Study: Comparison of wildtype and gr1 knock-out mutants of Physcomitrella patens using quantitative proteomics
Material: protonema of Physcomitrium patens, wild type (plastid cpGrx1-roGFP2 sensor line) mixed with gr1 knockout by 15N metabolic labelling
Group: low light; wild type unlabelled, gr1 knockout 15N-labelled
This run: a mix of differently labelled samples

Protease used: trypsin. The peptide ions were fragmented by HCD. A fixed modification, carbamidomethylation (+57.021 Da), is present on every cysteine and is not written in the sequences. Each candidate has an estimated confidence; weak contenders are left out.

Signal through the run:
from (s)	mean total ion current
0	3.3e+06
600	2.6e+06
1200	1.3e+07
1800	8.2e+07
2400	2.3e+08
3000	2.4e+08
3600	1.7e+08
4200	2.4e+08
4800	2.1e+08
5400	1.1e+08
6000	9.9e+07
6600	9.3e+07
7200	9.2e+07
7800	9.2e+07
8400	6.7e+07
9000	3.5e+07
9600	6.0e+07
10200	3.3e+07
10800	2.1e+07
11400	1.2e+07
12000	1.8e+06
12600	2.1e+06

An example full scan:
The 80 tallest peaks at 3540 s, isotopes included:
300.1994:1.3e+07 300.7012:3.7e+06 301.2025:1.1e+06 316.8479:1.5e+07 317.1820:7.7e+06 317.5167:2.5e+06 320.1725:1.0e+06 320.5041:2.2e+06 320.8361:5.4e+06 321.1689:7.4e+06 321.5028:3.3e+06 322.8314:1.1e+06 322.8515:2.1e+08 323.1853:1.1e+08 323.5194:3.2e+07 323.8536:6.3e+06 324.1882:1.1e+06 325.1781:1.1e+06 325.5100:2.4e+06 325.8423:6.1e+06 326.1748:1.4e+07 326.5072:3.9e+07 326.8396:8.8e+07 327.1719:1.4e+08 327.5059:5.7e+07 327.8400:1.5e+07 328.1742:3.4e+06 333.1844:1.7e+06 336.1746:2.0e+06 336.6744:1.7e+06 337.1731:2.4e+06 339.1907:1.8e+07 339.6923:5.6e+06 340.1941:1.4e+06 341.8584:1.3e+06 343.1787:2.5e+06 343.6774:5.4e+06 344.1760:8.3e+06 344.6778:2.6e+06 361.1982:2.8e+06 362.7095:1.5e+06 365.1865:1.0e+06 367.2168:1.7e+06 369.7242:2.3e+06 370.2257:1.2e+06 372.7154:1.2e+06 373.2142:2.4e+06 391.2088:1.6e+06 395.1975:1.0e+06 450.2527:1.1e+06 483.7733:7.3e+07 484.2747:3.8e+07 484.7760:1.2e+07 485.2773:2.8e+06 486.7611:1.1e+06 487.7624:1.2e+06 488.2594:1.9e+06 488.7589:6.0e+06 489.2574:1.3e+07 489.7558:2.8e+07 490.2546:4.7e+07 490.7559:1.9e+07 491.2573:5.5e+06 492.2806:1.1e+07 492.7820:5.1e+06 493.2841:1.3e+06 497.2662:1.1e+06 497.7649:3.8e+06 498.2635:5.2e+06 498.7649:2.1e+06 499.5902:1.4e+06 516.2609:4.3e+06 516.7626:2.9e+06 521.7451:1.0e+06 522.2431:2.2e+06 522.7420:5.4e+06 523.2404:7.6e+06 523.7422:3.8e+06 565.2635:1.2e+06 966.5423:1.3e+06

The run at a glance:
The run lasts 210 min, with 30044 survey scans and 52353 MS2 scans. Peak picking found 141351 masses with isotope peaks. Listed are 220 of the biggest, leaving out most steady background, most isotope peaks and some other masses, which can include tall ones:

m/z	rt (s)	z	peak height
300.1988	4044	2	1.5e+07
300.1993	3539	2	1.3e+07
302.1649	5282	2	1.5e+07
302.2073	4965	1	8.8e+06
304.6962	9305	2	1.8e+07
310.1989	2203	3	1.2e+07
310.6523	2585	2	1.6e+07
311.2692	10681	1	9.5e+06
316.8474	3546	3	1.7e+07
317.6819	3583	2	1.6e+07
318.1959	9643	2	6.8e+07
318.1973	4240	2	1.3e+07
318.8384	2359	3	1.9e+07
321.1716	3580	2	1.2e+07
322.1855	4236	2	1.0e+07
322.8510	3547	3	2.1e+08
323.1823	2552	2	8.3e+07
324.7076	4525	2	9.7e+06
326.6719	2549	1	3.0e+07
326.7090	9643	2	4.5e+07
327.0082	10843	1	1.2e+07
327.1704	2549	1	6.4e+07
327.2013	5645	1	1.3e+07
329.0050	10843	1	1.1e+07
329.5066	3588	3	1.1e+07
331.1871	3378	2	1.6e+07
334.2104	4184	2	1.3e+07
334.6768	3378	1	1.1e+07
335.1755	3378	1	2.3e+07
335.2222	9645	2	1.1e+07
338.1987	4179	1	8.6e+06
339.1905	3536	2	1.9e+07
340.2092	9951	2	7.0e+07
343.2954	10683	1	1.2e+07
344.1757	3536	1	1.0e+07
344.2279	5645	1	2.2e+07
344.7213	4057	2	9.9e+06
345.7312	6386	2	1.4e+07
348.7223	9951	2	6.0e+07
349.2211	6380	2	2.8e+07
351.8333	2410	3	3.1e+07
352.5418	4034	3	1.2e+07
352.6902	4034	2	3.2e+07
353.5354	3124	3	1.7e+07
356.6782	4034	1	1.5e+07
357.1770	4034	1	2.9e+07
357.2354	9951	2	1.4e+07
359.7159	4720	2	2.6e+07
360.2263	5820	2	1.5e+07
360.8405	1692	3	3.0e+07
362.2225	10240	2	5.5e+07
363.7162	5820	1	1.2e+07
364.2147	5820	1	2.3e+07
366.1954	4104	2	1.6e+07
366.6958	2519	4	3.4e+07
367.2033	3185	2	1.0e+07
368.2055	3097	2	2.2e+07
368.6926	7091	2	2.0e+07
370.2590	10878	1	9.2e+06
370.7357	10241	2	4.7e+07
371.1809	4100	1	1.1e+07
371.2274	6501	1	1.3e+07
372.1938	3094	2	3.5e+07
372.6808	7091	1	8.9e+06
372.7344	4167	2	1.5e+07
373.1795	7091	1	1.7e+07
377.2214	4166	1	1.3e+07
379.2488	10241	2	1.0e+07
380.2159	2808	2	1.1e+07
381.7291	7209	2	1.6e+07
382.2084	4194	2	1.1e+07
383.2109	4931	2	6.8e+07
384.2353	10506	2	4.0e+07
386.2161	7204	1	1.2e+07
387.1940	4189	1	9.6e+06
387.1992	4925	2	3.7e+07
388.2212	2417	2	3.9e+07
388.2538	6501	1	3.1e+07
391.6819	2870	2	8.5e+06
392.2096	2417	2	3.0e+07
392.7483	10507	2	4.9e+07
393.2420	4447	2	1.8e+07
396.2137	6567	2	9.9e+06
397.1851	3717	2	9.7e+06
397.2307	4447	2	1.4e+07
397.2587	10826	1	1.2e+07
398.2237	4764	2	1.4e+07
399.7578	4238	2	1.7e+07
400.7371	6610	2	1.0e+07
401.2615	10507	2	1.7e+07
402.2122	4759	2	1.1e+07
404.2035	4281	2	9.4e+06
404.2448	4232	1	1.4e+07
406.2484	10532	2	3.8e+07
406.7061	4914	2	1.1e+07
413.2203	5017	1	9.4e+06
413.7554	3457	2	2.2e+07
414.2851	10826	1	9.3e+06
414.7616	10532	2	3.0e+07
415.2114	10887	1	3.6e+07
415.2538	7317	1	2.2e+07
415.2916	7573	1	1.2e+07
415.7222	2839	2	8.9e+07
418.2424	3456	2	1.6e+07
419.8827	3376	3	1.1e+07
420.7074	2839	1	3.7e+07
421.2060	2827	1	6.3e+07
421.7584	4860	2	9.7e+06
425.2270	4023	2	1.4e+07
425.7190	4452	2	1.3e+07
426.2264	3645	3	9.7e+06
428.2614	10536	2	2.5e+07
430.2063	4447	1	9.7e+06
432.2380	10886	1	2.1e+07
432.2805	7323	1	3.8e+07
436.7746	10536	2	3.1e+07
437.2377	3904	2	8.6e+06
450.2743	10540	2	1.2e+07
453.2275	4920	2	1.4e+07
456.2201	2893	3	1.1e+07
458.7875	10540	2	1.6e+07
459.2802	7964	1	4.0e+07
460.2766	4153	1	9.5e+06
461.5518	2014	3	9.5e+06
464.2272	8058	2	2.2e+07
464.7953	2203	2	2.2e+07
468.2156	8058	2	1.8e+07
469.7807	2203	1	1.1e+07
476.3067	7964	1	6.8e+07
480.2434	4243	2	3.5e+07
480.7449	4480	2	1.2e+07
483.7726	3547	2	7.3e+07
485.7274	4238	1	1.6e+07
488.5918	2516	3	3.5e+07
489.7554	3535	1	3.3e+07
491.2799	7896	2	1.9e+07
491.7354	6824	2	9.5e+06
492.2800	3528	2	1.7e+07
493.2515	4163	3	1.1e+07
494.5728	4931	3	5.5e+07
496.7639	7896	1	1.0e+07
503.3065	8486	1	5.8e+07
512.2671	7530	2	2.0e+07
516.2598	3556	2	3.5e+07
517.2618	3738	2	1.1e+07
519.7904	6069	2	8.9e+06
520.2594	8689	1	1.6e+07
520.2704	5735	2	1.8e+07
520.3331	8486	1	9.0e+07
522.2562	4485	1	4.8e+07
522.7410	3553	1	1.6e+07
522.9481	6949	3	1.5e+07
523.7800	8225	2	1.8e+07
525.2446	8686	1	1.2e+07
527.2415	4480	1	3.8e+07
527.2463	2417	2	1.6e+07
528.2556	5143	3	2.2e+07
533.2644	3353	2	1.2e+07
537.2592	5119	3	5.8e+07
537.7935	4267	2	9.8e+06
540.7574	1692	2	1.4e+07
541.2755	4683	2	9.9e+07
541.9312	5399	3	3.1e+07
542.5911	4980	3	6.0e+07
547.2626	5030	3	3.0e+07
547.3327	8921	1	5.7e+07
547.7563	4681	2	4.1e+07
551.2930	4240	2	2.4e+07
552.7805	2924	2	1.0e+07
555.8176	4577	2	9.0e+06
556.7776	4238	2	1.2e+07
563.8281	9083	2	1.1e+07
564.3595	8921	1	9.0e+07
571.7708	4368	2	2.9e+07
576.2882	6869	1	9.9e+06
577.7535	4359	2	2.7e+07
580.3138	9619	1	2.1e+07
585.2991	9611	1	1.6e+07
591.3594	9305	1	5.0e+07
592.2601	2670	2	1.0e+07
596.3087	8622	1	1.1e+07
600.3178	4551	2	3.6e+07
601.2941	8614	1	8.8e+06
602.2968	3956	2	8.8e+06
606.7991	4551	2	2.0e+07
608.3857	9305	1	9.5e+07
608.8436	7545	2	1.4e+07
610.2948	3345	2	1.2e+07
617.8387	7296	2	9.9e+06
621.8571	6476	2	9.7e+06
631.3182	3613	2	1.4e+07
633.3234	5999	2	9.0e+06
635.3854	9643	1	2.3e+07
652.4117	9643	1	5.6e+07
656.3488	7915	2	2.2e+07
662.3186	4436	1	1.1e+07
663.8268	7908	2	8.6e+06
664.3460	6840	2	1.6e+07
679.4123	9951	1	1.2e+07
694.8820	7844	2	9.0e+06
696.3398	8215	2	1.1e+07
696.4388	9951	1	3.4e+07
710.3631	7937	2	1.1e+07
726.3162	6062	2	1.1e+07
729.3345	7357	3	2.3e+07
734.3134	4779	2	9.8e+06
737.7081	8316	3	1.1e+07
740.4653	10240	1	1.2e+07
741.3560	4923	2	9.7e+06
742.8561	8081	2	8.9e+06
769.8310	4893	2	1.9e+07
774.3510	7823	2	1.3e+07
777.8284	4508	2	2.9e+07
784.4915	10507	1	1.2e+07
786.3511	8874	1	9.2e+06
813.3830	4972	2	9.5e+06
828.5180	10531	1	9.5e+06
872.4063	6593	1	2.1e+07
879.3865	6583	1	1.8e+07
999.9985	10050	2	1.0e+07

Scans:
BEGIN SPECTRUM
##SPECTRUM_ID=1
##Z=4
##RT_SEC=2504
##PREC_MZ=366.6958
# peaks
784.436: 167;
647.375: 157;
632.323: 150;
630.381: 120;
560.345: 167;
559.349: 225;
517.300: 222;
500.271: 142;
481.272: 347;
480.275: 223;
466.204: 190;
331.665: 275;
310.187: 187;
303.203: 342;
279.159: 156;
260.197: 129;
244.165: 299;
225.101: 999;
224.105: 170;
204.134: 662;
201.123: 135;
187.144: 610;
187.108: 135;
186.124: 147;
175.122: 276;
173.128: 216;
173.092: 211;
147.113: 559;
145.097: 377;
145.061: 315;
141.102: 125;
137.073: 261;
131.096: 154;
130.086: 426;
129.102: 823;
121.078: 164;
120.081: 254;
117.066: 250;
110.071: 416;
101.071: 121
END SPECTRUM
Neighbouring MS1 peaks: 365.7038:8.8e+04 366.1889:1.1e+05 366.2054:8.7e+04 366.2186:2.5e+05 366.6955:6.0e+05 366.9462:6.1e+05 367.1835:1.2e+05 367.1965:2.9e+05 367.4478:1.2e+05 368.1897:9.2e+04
Assigned peaks: 147.113 y1, 204.134 y2, 303.203 y3, 560.345 y6, 647.375 y7, 784.436 y8, 632.323 y13(2+), 201.123 b2, 129.102 y1-H2O, 130.086 y1-NH3, 186.124 y2-H2O, 187.108 y2-NH3, 331.665 b7-H2O(2+), 173.128 a2, 110.071 imm(H)
Best match: LSGGDHIHSGTVVGK
Match probability: 0.99

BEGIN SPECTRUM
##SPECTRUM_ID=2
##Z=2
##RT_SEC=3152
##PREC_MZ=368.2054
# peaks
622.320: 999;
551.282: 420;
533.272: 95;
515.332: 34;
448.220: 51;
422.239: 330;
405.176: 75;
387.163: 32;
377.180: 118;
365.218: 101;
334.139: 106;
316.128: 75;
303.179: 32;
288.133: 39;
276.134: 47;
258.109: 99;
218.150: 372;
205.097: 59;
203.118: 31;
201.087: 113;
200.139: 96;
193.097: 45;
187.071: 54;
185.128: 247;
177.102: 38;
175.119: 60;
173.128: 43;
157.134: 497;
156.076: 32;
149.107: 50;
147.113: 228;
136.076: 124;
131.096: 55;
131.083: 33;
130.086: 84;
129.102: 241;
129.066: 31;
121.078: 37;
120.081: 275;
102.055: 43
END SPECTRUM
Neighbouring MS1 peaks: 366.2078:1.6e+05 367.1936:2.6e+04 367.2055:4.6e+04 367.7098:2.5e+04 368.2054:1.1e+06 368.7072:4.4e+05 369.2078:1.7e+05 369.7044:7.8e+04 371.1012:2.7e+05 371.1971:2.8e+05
Assigned peaks: 147.113 y1, 218.150 y2, 365.218 y3, 422.239 y4, 551.282 y5, 622.320 y6, 185.128 b2, 129.102 y1-H2O, 130.086 y1-NH3, 200.139 y2-H2O, 533.272 y5-H2O, 157.134 a2, 177.102 internal-GF-CO, 187.071 internal-EG, 201.087 internal-AE, 205.097 internal-GF, 258.109 internal-AEG, 276.134 internal-GFA, 316.128 internal-EGF-H2O, 334.139 internal-EGF, 405.176 internal-AEGF, 102.055 imm(E), 120.081 imm(F)
Best match: IAEGFAK
Match probability: 0.99

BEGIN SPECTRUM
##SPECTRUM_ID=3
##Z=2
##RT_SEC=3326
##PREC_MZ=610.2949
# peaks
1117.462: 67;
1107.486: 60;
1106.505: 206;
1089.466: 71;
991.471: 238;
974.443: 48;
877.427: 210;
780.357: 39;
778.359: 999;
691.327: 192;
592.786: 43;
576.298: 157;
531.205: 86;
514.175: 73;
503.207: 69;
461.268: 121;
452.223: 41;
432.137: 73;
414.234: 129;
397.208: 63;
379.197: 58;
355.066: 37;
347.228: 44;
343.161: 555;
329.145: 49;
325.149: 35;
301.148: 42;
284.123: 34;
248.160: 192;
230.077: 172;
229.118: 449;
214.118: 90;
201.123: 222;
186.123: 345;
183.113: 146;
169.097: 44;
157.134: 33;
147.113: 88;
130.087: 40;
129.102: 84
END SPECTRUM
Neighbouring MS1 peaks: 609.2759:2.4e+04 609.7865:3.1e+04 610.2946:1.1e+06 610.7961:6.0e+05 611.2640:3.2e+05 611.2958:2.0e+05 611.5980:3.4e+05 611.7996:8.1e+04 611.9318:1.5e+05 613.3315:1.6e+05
Assigned peaks: 147.113 y1, 248.160 y2, 347.228 y3, 461.268 y4, 576.298 y5, 691.327 y6, 778.359 y7, 877.427 y8, 991.471 y9, 1106.505 y10, 229.118 b2, 343.161 b3, 129.102 y1-H2O, 130.087 y1-NH3, 974.443 y9-NH3, 1089.466 y10-NH3, 325.149 b3-H2O, 201.123 a2, 186.123 internal-NV-CO, 214.118 internal-NV, 230.077 internal-DN, 329.145 internal-DNV, 432.137 internal-SDDN
Best match: LDNVSDDNVTK
Match probability: 0.99

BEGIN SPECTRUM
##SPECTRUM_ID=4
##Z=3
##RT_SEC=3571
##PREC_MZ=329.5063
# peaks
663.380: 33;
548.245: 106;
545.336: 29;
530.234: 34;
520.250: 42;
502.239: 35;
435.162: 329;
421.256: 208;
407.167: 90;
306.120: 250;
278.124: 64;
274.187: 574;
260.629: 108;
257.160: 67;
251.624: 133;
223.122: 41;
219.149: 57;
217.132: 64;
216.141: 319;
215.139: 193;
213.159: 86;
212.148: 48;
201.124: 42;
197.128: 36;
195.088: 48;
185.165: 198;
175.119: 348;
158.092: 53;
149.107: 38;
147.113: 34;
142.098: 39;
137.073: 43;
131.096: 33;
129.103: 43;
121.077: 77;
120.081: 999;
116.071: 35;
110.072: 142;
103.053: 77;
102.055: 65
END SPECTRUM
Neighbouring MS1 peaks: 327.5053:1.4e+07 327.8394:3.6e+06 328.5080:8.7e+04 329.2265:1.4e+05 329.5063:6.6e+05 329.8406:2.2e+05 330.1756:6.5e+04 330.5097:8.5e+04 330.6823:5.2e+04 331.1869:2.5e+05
Assigned peaks: 175.119 y1, 274.187 y2, 421.256 y3, 663.380 y5, 158.092 y1-NH3, 257.160 y2-NH3, 306.120 b3-H2O, 435.162 b4-H2O, 548.245 b5-H2O, 102.055 a1, 195.088 internal-GH, 110.072 imm(H), 120.081 imm(F)
Best match: EGHELFVR
Match probability: 0.99

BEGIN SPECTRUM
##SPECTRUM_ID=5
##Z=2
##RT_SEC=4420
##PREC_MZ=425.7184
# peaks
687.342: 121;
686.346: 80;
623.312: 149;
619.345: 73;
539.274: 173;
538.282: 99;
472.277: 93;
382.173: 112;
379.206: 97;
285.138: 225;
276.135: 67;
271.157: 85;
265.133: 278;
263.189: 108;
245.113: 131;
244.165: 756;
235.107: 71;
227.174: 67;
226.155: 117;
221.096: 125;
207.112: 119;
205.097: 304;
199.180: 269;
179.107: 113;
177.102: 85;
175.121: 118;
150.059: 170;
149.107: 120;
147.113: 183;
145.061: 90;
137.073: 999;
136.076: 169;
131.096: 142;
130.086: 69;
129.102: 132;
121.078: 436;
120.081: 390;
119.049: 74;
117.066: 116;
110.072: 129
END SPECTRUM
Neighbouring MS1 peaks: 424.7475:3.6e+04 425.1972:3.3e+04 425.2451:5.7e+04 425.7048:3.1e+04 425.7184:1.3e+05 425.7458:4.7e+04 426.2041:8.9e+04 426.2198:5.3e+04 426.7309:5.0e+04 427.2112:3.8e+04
Assigned peaks: 147.113 y1, 244.165 y2, 472.277 y4, 619.345 y5, 145.061 b2, 129.102 y1-H2O, 130.086 y1-NH3, 226.155 y2-H2O, 117.066 a2, 120.081 imm(F)
Best match: GSSFLDPK
Match probability: 0.99

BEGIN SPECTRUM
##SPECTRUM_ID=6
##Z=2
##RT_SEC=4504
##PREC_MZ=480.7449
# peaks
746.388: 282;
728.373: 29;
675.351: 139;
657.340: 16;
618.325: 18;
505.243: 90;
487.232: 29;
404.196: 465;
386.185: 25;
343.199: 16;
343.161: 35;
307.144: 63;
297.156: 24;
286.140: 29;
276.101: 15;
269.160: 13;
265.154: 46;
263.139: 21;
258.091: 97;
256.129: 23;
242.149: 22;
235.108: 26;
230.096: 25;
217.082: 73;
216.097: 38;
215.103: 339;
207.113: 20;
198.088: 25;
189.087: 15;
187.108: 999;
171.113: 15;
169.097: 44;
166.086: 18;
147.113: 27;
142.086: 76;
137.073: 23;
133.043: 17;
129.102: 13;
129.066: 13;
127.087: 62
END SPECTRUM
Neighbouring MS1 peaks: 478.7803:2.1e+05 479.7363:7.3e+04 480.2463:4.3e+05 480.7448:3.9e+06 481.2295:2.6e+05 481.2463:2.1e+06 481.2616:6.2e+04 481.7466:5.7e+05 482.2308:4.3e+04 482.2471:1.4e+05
Assigned peaks: 147.113 y1, 307.144 y2, 404.196 y3, 505.243 y4, 618.325 y5, 675.351 y6, 746.388 y7, 215.103 b2, 286.140 b3, 343.161 b4, 129.102 y1-H2O, 386.185 y3-H2O, 487.232 y4-H2O, 657.340 y6-H2O, 728.373 y7-H2O, 187.108 a2, 129.066 internal-AG, 171.113 internal-VA, 230.096 internal-PC-CO, 242.149 internal-AGL, 258.091 internal-PC, 343.199 internal-AGLT, 133.043 imm(C(cam))
Best match: DVAGLTPCK
Match probability: 0.99

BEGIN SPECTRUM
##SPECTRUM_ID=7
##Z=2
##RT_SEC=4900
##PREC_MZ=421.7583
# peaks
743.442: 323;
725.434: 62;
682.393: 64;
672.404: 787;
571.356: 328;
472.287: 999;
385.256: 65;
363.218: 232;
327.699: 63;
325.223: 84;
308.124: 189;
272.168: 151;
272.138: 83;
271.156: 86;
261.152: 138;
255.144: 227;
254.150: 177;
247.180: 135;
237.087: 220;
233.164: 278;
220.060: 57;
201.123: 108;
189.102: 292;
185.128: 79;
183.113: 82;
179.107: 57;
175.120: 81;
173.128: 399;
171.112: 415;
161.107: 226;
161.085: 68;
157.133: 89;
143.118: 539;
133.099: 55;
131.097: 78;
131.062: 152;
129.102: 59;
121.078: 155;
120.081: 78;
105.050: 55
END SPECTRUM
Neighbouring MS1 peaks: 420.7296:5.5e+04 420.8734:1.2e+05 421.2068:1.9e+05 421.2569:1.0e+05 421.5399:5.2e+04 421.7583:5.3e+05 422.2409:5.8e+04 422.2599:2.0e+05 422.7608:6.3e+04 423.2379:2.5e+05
Assigned peaks: 175.120 y1, 272.168 y2, 385.256 y3, 472.287 y4, 672.404 y6, 743.442 y7, 171.112 b2, 255.144 y2-NH3, 327.699 y6-H2O(2+), 725.434 y7-H2O, 363.218 y7-H2O(2+), 254.150 b3-H2O, 143.118 a2, 173.128 internal-TV-CO, 183.113 internal-TV-H2O, 201.123 internal-TV
Best match: VATVSLPR
Match probability: 0.99

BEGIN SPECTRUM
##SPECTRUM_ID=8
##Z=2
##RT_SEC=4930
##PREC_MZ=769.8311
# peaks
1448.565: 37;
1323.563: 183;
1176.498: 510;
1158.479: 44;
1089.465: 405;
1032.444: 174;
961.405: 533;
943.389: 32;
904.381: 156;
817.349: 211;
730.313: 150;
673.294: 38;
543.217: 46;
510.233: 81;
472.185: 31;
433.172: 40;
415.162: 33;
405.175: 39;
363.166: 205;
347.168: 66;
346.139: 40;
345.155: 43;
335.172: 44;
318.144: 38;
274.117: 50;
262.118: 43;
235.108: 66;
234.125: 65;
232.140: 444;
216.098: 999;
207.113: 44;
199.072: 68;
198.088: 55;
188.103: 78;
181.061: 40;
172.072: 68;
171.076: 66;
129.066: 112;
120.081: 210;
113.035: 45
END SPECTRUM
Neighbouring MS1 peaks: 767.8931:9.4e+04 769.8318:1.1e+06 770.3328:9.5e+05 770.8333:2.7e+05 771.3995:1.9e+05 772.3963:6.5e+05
Assigned peaks: 232.140 y2, 347.168 y3, 510.233 y4, 673.294 y5, 730.313 y6, 817.349 y7, 904.381 y8, 961.405 y9, 1032.444 y10, 1089.465 y11, 1176.498 y12, 1323.563 y13, 216.098 b2, 363.166 b3, 943.389 y9-H2O, 1158.479 y12-H2O, 198.088 b2-H2O, 199.072 b2-NH3, 345.155 b3-H2O, 346.139 b3-NH3, 433.172 b4-NH3, 188.103 a2, 335.172 a3, 129.066 internal-GA, 207.113 internal-FS-CO, 234.125 internal-NF-CO, 235.108 internal-FS, 262.118 internal-NF, 120.081 imm(F)
Best match: TNFSGAGSSGYYDGR
Match probability: 0.99

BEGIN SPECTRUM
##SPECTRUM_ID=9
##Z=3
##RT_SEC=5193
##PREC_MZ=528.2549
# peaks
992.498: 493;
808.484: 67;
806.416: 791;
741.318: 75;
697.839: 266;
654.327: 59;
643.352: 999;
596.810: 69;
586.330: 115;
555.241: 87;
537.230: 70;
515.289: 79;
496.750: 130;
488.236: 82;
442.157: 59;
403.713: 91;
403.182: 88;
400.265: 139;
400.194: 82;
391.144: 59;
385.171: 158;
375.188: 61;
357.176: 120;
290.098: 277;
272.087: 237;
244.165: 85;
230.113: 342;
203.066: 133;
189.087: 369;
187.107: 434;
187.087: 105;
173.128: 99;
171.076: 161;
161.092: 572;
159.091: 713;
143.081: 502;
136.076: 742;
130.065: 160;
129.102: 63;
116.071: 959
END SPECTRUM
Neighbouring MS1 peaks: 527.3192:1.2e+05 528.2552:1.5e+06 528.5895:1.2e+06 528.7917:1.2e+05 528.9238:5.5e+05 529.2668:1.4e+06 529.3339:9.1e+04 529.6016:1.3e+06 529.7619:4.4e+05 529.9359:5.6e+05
Assigned peaks: 244.165 y2, 400.265 y3, 515.289 y4, 586.330 y5, 643.352 y6, 806.416 y7, 403.713 y7(2+), 992.498 y8, 496.750 y8(2+), 596.810 y10(2+), 654.327 y11(2+), 697.839 y12(2+), 189.087 b2, 391.144 b4, 129.102 y1-H2O, 488.236 y8-NH3(2+), 171.076 b2-H2O, 161.092 a2, 203.066 internal-SD, 272.087 internal-SDS-H2O, 290.098 internal-SDS, 400.194 internal-GADR, 403.182 internal-SDSI, 136.076 imm(Y), 159.091 imm(W)
Best match: STSDSIWYGADRPK
Match probability: 0.99

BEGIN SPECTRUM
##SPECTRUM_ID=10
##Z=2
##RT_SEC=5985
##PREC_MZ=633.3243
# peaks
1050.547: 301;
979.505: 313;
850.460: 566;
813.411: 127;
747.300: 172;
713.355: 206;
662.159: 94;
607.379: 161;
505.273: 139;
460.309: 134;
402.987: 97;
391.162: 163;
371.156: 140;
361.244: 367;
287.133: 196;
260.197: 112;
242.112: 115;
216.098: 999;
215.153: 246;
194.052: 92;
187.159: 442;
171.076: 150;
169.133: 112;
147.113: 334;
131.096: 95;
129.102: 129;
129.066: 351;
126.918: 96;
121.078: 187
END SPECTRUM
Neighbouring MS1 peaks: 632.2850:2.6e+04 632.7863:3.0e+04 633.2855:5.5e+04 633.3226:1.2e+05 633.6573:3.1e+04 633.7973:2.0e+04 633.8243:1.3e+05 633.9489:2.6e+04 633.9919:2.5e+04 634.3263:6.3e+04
Assigned peaks: 147.113 y1, 260.197 y2, 361.244 y3, 460.309 y4, 607.379 y5, 850.460 y7, 979.505 y8, 1050.547 y9, 216.098 b2, 287.133 b3, 129.102 y1-H2O, 391.162 internal-NEF
Best match: TNAENEFVTIK
Match probability: 0.99

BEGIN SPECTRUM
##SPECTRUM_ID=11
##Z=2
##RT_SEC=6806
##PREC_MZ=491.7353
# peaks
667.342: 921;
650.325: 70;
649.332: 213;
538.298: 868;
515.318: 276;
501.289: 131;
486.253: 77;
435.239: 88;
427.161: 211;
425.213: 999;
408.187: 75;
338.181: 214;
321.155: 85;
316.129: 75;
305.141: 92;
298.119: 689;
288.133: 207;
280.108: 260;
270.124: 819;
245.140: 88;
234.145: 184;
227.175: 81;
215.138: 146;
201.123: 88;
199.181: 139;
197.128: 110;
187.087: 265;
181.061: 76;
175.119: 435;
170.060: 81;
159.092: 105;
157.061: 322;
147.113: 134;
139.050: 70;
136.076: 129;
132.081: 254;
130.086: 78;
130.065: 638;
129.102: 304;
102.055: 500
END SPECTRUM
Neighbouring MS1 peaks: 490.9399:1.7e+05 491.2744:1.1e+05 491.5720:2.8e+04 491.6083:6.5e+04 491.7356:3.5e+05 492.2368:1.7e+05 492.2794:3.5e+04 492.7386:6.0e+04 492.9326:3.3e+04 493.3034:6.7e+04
Assigned peaks: 175.119 y1, 338.181 y2, 425.213 y3, 538.298 y4, 667.342 y5, 316.129 b2, 321.155 y2-NH3, 408.187 y3-NH3, 649.332 y5-H2O, 298.119 b2-H2O, 427.161 b3-H2O, 102.055 a1, 288.133 a2, 201.123 internal-LS, 136.076 imm(Y), 159.092 imm(W)
Best match: EWELSYR
Match probability: 0.99

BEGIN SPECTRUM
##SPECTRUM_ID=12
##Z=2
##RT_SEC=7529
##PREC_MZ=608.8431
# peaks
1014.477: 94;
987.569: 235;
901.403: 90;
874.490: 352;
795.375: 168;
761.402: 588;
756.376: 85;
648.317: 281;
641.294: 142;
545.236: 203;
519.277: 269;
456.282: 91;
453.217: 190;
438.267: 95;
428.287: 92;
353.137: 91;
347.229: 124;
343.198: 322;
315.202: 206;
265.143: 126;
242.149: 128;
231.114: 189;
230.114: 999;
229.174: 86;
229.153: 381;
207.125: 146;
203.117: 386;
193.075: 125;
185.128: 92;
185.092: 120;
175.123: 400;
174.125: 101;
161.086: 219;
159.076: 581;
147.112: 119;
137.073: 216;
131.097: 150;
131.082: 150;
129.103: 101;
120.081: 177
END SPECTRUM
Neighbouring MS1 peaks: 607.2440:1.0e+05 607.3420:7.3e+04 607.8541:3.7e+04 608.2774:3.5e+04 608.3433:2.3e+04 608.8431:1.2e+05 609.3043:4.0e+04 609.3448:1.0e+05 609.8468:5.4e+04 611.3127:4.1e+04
Assigned peaks: 147.112 y1, 347.229 y3, 519.277 y5, 648.317 y6, 761.402 y7, 874.490 y8, 987.569 y9, 159.076 b2, 230.114 b3, 343.198 b4, 456.282 b5, 129.103 y1-H2O, 438.267 b5-H2O, 131.082 a2, 315.202 a4, 428.287 a5, 185.128 internal-AL, 242.149 internal-GAL
Best match: TGALLLEGDSIK
Match probability: 0.99

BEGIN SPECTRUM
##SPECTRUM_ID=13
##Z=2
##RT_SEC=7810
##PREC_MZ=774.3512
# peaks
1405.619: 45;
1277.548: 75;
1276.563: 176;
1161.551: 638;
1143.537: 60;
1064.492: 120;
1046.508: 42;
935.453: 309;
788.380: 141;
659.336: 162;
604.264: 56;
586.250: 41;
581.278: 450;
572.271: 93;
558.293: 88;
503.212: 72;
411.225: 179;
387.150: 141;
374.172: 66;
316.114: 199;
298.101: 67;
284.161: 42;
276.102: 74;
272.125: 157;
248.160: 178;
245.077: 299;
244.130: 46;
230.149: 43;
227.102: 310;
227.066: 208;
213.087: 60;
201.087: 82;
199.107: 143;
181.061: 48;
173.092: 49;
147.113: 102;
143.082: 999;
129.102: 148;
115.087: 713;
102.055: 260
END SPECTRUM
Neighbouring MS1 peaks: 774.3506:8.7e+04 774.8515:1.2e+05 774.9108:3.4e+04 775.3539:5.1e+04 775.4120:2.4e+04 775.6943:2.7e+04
Assigned peaks: 147.113 y1, 248.160 y2, 411.225 y3, 558.293 y4, 659.336 y5, 788.380 y6, 935.453 y7, 1064.492 y8, 1161.551 y9, 581.278 y9(2+), 1276.563 y10, 1405.619 y11, 143.082 b2, 272.125 b3, 387.150 b4, 129.102 y1-H2O, 230.149 y2-H2O, 1143.537 y9-H2O, 572.271 y9-H2O(2+), 115.087 a2, 244.130 a3, 173.092 internal-AE-CO, 199.107 internal-PE-CO, 201.087 internal-AE, 213.087 internal-DP, 227.066 internal-ED-H2O, 227.102 internal-PE, 245.077 internal-ED, 298.101 internal-AED-H2O, 316.114 internal-AED, 374.172 internal-PEF, 503.212 internal-PEFE, 604.264 internal-PEFET, 102.055 imm(E)
Best match: AAEDPEFETFYTK
Match probability: 0.99

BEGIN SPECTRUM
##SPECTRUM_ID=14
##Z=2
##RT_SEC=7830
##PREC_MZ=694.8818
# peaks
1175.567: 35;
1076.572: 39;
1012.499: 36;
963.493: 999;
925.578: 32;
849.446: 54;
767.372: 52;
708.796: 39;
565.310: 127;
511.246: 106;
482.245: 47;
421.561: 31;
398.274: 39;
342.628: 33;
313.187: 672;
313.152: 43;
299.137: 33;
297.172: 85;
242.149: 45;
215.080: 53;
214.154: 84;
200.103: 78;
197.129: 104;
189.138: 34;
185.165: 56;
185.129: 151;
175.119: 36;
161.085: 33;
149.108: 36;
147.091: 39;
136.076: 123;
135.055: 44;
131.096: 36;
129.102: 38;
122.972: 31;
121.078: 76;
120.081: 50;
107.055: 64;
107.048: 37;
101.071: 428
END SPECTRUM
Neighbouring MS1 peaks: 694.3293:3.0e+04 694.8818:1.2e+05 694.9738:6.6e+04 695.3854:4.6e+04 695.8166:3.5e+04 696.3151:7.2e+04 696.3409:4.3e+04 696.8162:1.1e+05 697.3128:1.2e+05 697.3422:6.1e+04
Assigned peaks: 175.119 y1, 565.310 y5, 767.372 y7, 963.493 y9, 482.245 y9(2+), 1076.572 y10, 185.129 b2, 313.187 b3, 197.129 internal-PV, 200.103 internal-AQ, 214.154 internal-QI-CO, 242.149 internal-QI, 101.071 imm(Q), 136.076 imm(Y)
Best match: IAQIPVSDGYLGR
Match probability: 0.99

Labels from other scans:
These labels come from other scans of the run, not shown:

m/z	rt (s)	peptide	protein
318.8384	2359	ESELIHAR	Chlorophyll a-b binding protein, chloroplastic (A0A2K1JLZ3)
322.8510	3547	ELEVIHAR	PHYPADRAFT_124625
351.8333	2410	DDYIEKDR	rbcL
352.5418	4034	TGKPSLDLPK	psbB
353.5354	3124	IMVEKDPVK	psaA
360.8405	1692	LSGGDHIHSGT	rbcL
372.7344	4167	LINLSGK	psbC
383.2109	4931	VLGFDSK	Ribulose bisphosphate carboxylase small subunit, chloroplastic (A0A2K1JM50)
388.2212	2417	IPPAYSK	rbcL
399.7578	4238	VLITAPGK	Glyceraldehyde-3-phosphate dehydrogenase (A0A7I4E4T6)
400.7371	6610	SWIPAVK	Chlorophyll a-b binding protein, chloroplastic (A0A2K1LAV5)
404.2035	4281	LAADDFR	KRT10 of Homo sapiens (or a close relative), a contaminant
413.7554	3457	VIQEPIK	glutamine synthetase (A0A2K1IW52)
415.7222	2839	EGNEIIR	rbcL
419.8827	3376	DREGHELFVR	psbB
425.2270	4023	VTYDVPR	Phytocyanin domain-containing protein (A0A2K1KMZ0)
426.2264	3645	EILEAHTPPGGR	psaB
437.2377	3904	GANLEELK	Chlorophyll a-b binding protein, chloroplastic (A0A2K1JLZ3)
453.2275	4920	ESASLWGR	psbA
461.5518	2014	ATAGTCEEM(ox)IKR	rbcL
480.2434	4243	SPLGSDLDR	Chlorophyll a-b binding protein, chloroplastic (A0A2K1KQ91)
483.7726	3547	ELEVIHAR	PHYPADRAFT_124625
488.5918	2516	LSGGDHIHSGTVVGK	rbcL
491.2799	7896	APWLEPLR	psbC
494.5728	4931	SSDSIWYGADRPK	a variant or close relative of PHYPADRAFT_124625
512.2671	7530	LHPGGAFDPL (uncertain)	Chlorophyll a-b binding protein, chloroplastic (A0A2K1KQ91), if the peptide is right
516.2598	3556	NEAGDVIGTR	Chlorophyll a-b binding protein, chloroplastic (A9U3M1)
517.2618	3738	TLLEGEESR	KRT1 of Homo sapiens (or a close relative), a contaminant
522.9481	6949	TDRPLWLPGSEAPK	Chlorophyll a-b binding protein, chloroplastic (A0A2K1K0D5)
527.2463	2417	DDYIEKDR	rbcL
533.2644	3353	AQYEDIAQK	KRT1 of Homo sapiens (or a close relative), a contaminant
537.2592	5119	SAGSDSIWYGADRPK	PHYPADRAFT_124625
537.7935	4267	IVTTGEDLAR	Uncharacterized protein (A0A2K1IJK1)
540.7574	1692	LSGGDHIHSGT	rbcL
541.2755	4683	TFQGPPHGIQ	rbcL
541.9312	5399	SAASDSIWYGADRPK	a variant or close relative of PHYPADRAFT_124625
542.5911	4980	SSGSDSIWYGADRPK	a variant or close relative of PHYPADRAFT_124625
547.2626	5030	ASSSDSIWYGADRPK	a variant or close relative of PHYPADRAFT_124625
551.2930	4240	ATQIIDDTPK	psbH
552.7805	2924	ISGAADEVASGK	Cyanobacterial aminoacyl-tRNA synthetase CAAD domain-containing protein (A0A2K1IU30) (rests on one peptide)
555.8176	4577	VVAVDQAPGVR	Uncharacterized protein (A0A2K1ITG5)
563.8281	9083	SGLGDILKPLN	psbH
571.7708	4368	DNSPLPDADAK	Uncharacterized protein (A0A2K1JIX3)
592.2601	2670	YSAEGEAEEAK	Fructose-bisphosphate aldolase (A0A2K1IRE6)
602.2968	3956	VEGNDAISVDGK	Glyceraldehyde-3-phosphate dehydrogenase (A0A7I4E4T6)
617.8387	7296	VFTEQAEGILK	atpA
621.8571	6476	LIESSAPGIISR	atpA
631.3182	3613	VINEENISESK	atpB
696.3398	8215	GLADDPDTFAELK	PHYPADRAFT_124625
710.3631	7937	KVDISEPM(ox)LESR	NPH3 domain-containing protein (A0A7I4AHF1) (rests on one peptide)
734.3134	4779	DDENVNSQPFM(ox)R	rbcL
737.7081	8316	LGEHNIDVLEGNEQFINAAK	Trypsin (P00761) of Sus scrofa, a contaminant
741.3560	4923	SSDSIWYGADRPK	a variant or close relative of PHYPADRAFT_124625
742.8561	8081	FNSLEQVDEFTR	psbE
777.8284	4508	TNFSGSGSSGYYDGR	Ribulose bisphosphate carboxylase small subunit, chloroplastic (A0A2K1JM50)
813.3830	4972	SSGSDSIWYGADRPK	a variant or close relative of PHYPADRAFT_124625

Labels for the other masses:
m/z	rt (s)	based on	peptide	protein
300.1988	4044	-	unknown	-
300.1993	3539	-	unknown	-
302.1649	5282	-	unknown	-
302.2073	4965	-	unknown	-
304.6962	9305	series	likely a PEG-type polymer or detergent, in a series with steps of C2H4O	-
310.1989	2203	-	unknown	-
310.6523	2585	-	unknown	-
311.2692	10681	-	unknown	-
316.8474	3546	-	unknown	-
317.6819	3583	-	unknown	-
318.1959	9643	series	likely a PEG-type polymer or detergent, in a series with steps of C2H4O	-
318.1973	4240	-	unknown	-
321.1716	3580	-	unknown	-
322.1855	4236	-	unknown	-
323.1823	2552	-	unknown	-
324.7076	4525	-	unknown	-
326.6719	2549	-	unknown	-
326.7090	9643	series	likely a PEG-type polymer or detergent, in a series with steps of C2H4O	-
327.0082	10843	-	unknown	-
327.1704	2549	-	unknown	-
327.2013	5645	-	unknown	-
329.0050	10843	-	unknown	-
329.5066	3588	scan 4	EGHELFVR	psbB
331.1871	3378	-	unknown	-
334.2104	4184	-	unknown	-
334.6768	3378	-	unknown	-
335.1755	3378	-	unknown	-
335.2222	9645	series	likely a PEG-type polymer or detergent, in a series with steps of C2H4O	-
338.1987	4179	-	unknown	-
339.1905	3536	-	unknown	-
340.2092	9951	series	likely a PEG-type polymer or detergent, in a series with steps of C2H4O	-
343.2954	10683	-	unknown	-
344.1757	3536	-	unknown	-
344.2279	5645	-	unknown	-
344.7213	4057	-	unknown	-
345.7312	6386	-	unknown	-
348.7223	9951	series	likely a PEG-type polymer or detergent, in a series with steps of C2H4O	-
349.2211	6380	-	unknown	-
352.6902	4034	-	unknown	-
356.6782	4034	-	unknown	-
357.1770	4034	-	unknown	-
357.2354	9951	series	likely a PEG-type polymer or detergent, in a series with steps of C2H4O	-
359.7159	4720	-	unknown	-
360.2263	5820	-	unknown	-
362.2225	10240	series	likely a PEG-type polymer or detergent, in a series with steps of C2H4O	-
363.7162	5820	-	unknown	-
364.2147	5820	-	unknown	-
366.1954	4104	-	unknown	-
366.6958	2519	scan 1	LSGGDHIHSGTVVGK	rbcL
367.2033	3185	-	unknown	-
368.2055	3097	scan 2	IAEGFAK	Uncharacterized protein (A0A2K1JIX3)
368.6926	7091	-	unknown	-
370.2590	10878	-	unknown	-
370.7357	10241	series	likely a PEG-type polymer or detergent, in a series with steps of C2H4O	-
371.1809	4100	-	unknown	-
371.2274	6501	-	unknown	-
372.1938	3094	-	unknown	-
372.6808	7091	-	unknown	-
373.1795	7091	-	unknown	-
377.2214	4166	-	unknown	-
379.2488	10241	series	likely a PEG-type polymer or detergent, in a series with steps of C2H4O	-
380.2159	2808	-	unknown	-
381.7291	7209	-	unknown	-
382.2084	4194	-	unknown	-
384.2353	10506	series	likely a PEG-type polymer or detergent, in a series with steps of C2H4O	-
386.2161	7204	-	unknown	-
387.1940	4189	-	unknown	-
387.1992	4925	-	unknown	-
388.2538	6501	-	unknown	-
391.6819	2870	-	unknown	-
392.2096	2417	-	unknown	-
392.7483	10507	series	likely a PEG-type polymer or detergent, in a series with steps of C2H4O	-
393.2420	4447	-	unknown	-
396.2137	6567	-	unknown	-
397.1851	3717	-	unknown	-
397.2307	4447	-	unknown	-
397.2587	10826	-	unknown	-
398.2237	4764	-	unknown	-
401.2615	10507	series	likely a PEG-type polymer or detergent, in a series with steps of C2H4O	-
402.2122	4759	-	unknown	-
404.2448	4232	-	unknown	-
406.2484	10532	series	likely a PEG-type polymer or detergent, in a series with steps of C2H4O	-
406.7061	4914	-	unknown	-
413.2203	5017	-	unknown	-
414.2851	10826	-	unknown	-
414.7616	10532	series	likely a PEG-type polymer or detergent, in a series with steps of C2H4O	-
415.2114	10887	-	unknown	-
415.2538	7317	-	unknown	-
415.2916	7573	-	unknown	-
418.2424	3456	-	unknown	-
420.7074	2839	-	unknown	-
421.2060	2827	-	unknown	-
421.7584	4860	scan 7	VATVSLPR	Trypsin (P00761) of Sus scrofa, a contaminant
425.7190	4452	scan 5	GSSFLDPK	33 kDa subunit of oxygen evolving system of photosystem II (A9SA96)
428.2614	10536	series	likely a PEG-type polymer or detergent, in a series with steps of C2H4O	-
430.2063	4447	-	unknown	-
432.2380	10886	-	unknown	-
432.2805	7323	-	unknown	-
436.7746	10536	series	likely a PEG-type polymer or detergent, in a series with steps of C2H4O	-
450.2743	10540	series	likely a PEG-type polymer or detergent, in a series with steps of C2H4O	-
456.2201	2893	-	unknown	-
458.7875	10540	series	likely a PEG-type polymer or detergent, in a series with steps of C2H4O	-
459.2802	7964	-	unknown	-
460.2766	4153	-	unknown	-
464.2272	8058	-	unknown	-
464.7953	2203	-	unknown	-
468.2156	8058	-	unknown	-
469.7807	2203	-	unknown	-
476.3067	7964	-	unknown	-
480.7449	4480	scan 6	DVAGLTPCK	Photosystem I reaction center subunit III (A0A2K1IR80)
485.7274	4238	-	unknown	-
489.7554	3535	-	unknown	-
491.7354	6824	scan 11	EWELSYR	psbA
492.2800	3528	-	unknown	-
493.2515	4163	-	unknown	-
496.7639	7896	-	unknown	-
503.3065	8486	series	likely a PEG-type polymer or detergent, in a series with steps of C2H4O	-
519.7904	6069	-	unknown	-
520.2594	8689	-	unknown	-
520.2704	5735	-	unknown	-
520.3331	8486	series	likely a PEG-type polymer or detergent, in a series with steps of C2H4O	-
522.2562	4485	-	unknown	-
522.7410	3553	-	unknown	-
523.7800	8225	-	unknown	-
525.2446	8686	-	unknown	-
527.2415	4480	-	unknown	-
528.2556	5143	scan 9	STSDSIWYGADRPK	a variant or close relative of PHYPADRAFT_124625
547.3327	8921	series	likely a PEG-type polymer or detergent, in a series with steps of C2H4O	-
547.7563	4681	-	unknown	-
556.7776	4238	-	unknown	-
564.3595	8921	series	likely a PEG-type polymer or detergent, in a series with steps of C2H4O	-
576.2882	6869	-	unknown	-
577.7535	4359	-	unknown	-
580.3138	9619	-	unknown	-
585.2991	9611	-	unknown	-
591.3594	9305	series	likely a PEG-type polymer or detergent, in a series with steps of C2H4O	-
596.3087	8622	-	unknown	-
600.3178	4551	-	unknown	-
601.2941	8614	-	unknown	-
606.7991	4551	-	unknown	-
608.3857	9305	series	likely a PEG-type polymer or detergent, in a series with steps of C2H4O	-
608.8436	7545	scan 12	TGALLLEGDSIK	Chlorophyll a-b binding protein, chloroplastic (A0A2K1KQ91)
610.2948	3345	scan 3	LDNVSDDNVTK	Ribulose bisphosphate carboxylase/oxygenase activase, chloroplastic (A9TBP0)
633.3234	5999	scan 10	TNAENEFVTIK	KRT1 of Homo sapiens (or a close relative), a contaminant
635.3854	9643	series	likely a PEG-type polymer or detergent, in a series with steps of C2H4O	-
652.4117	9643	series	likely a PEG-type polymer or detergent, in a series with steps of C2H4O	-
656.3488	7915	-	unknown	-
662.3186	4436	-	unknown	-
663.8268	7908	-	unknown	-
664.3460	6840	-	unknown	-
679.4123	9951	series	likely a PEG-type polymer or detergent, in a series with steps of C2H4O	-
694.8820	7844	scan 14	IAQIPVSDGYLGR	atpA
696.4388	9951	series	likely a PEG-type polymer or detergent, in a series with steps of C2H4O	-
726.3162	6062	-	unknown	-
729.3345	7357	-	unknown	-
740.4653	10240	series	likely a PEG-type polymer or detergent, in a series with steps of C2H4O	-
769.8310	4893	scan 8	TNFSGAGSSGYYDGR	Ribulose bisphosphate carboxylase small subunit (Q9SXH1)
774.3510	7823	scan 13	AAEDPEFETFYTK	psbD
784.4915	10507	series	likely a PEG-type polymer or detergent, in a series with steps of C2H4O	-
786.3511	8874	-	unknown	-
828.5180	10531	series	likely a PEG-type polymer or detergent, in a series with steps of C2H4O	-
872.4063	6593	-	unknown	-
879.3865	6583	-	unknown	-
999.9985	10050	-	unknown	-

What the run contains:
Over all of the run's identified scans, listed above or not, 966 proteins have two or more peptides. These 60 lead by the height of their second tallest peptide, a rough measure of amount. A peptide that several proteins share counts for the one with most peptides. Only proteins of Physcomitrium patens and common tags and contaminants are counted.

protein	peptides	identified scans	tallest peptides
Ribulose bisphosphate carboxylase large chain (rbcL, P34915)	39	100	9.9e+07 8.9e+07 3.9e+07
Chlorophyll a-b binding protein, chloroplastic (PHYPADRAFT_124625, P20866)	54	108	2.1e+08 6.0e+07 5.8e+07
Ribulose bisphosphate carboxylase small subunit, chloroplastic (LOC112290816, A0A2K1JM50)	10	28	6.8e+07 2.9e+07 6.5e+06
Uncharacterized protein (LOC112291799, A0A2K1JIX3)	14	20	2.9e+07 2.2e+07 5.0e+06
Chlorophyll a-b binding protein, chloroplastic (LOC112281732, A0A2K1KQ91)	10	17	3.5e+07 2.0e+07 1.4e+07
Photosystem II CP43 reaction center protein (psbC, Q6YXN9)	13	24	1.9e+07 1.5e+07 7.8e+06
Photosystem II protein D1 (psbA, Q6YXN7)	9	16	1.4e+07 1.3e+07 9.5e+06
Keratin, type II cytoskeletal 1 (KRT1, P04264, Homo sapiens), a common contaminant	40	63	1.2e+07 1.1e+07 1.0e+07
Photosystem II CP47 reaction center protein (psbB, Q6YXM8)	19	32	1.2e+07 1.1e+07 1.1e+07
Photosystem II reaction center protein H (psbH, Q6YXN1)	4	6	2.4e+07 1.1e+07 6.0e+05
ATP synthase subunit alpha, chloroplastic (atpA, Q6YXK3)	20	26	1.5e+07 9.9e+06 9.7e+06
Photosystem I P700 chlorophyll a apoprotein A2 (psaB, Q8MFA2)	8	15	1.9e+07 9.7e+06 2.7e+06
Trypsin (P00761, Sus scrofa), a common contaminant	7	15	1.1e+07 9.7e+06 4.5e+06
Glyceraldehyde-3-phosphate dehydrogenase (LOC112284729, A0A7I4E4T6)	23	35	1.7e+07 8.8e+06 6.0e+06
Chlorophyll a-b binding protein, chloroplastic (LOC112290678, A0A2K1JLZ3)	9	16	1.9e+07 8.6e+06 5.5e+06
Uncharacterized protein (LOC112282949, A9S1E8)	7	8	8.1e+06 7.2e+06 3.9e+06
Cytochrome b559 subunit alpha (psbE, Q6YXL9)	3	6	8.9e+06 7.0e+06 1.9e+06
Chlorophyll a-b binding protein, chloroplastic (LOC112288524, A0A2K1LAV5)	6	10	1.0e+07 6.9e+06 1.0e+06
Photosystem I reaction center subunit III (LOC112274119, A0A2K1IR80)	6	7	1.2e+07 6.5e+06 2.3e+06
Chlorophyll a-b binding protein, chloroplastic (LOC112286823, A9TED6)	10	13	7.7e+06 6.3e+06 2.7e+06
Chlorophyll a-b binding protein, chloroplastic (LOC112287541, A0A2K1K0D5)	13	17	1.5e+07 6.2e+06 1.4e+06
Lipoxygenase (LOC112292817, A4ZFY7)	49	72	7.4e+06 5.6e+06 4.2e+06
Lipoxygenase (LOC112292633, A9U1H4)	40	64	5.9e+06 5.6e+06 5.3e+06
Photosystem I P700 chlorophyll a apoprotein A1 (psaA, Q8MFA3)	15	26	1.7e+07 5.5e+06 5.4e+06
Fructose-bisphosphate aldolase (LOC112274252, A0A2K1IRE6)	18	32	1.0e+07 5.3e+06 3.8e+06
Elongation factor 1-alpha (LOC112288692, A9SA16)	16	26	1.7e+07 5.2e+06 2.4e+06
glutamine synthetase (LOC112273274, A0A2K1IW52)	18	36	2.2e+07 5.0e+06 4.2e+06
Uncharacterized protein (LOC112286609, A9SL09)	5	12	6.7e+06 5.0e+06 8.3e+05
Chlorophyll a-b binding protein, chloroplastic (LOC112282490, A0A2K1KKR9)	13	18	5.9e+06 4.9e+06 4.3e+06
Photosystem II D2 protein (psbD, Q6YXN8)	11	17	1.3e+07 4.9e+06 6.9e+05
Keratin, type I cytoskeletal 10 (KRT10, P13645, Homo sapiens), a common contaminant	29	38	9.4e+06 4.7e+06 4.0e+06
Core Histone H2A/H2B/H3 domain-containing protein (A0A7I4C5U0)	2	2	4.9e+06 4.7e+06
Chlorophyll a-b binding protein, chloroplastic (LOC112281442, A9U3M1)	22	38	3.5e+07 4.6e+06 3.8e+06
Plastocyanin-like domain-containing protein (LOC112273318, A0A2K1IW34)	19	25	6.0e+06 4.3e+06 3.1e+06
Keratin, type I cytoskeletal 9 (KRT9, P35527, Homo sapiens), a common contaminant	29	43	8.1e+06 4.2e+06 4.2e+06
ATP-grasp domain-containing protein (PHYPA_028352, A0A2K1IK56)	22	33	5.9e+06 4.0e+06 3.1e+06
Ribulose bisphosphate carboxylase/oxygenase activase, chloroplastic (LOC112286590, A9TBP0)	36	63	1.2e+07 3.9e+06 3.9e+06
Uncharacterized protein (LOC112284680, A9RCV9)	28	47	5.4e+06 3.9e+06 2.7e+06
Chlorophyll a-b binding protein, chloroplastic (LOC112296073, A0A2K1IZ77)	10	23	4.4e+06 3.9e+06 3.8e+06
23 kDa subunit of oxygen evolving system of photosystem II (LOC112288622, A0A2K1JUF3)	9	10	7.6e+06 3.9e+06 2.4e+06
Chlorophyll a-b binding protein, chloroplastic (LOC112278439, A0A2K1IB10)	9	12	5.7e+06 3.8e+06 1.5e+06
Carbonic anhydrase (LOC112286940, A0A7I4BP56)	9	12	6.4e+06 3.6e+06 2.4e+06
Actin 5 (Act5, A9TZ58)	12	18	3.5e+06 3.5e+06 3.3e+06
Peptidyl-prolyl cis-trans isomerase (LOC112286378, A0A7I4FBW4)	8	9	7.2e+06 3.5e+06 1.2e+06
Phosphoglycerate kinase (LOC112281452, A9TC11)	18	23	3.5e+06 3.4e+06 3.1e+06
Ferredoxin--NADP reductase, chloroplastic (LOC112286667, A9SX66)	14	21	5.7e+06 3.4e+06 1.2e+06
H(+)-exporting diphosphatase (PHYPA_000091, A0A2K1L6L4)	8	11	4.0e+06 3.4e+06 2.9e+06
Uncharacterized protein (LOC112290888, A9T876)	5	7	4.5e+06 3.4e+06 1.1e+06
Photosystem I reaction center subunit II, chloroplastic (LOC112293225, A9REG3)	16	25	8.1e+06 3.1e+06 2.9e+06
Cytochrome f (petA, Q6YXL3)	9	15	4.8e+06 2.9e+06 2.6e+06
Photosystem II 10 kDa polypeptide, chloroplastic (LOC112282976, A9S1D9)	7	9	6.2e+06 2.8e+06 2.0e+06
S-adenosylmethionine synthase (PHYPA_027064, A0A2K1INA6)	23	29	2.7e+06 2.6e+06 2.0e+06
33 kDa subunit of oxygen evolving system of photosystem II (PHYPA_006634, A9SA96)	8	11	1.3e+07 2.6e+06 6.6e+05
Pectinesterase (pme1, A9TIA5)	13	14	4.3e+06 2.5e+06 6.5e+05
GTP-binding nuclear protein (LOC112286279, A9RUE9)	3	4	2.7e+06 2.5e+06 3.0e+05
Sugar phosphate transporter domain-containing protein (LOC112289645, A0A7I4F1A0)	2	2	3.2e+06 2.5e+06
Tubulin alpha chain (LOC112281111, A0A2K1KLU8)	16	28	2.4e+06 2.4e+06 2.3e+06
Photosystem II 10 kDa polypeptide, chloroplastic (LOC112293479, A0A7I4B428)	3	7	3.9e+06 2.4e+06 1.1e+06
Uncharacterized protein (LOC112275855, A0A2K1IJK1)	3	4	9.8e+06 2.4e+06 8.0e+04
ATP synthase subunit alpha (atp1, Q1XGA4)	15	20	2.7e+06 2.3e+06 2.2e+06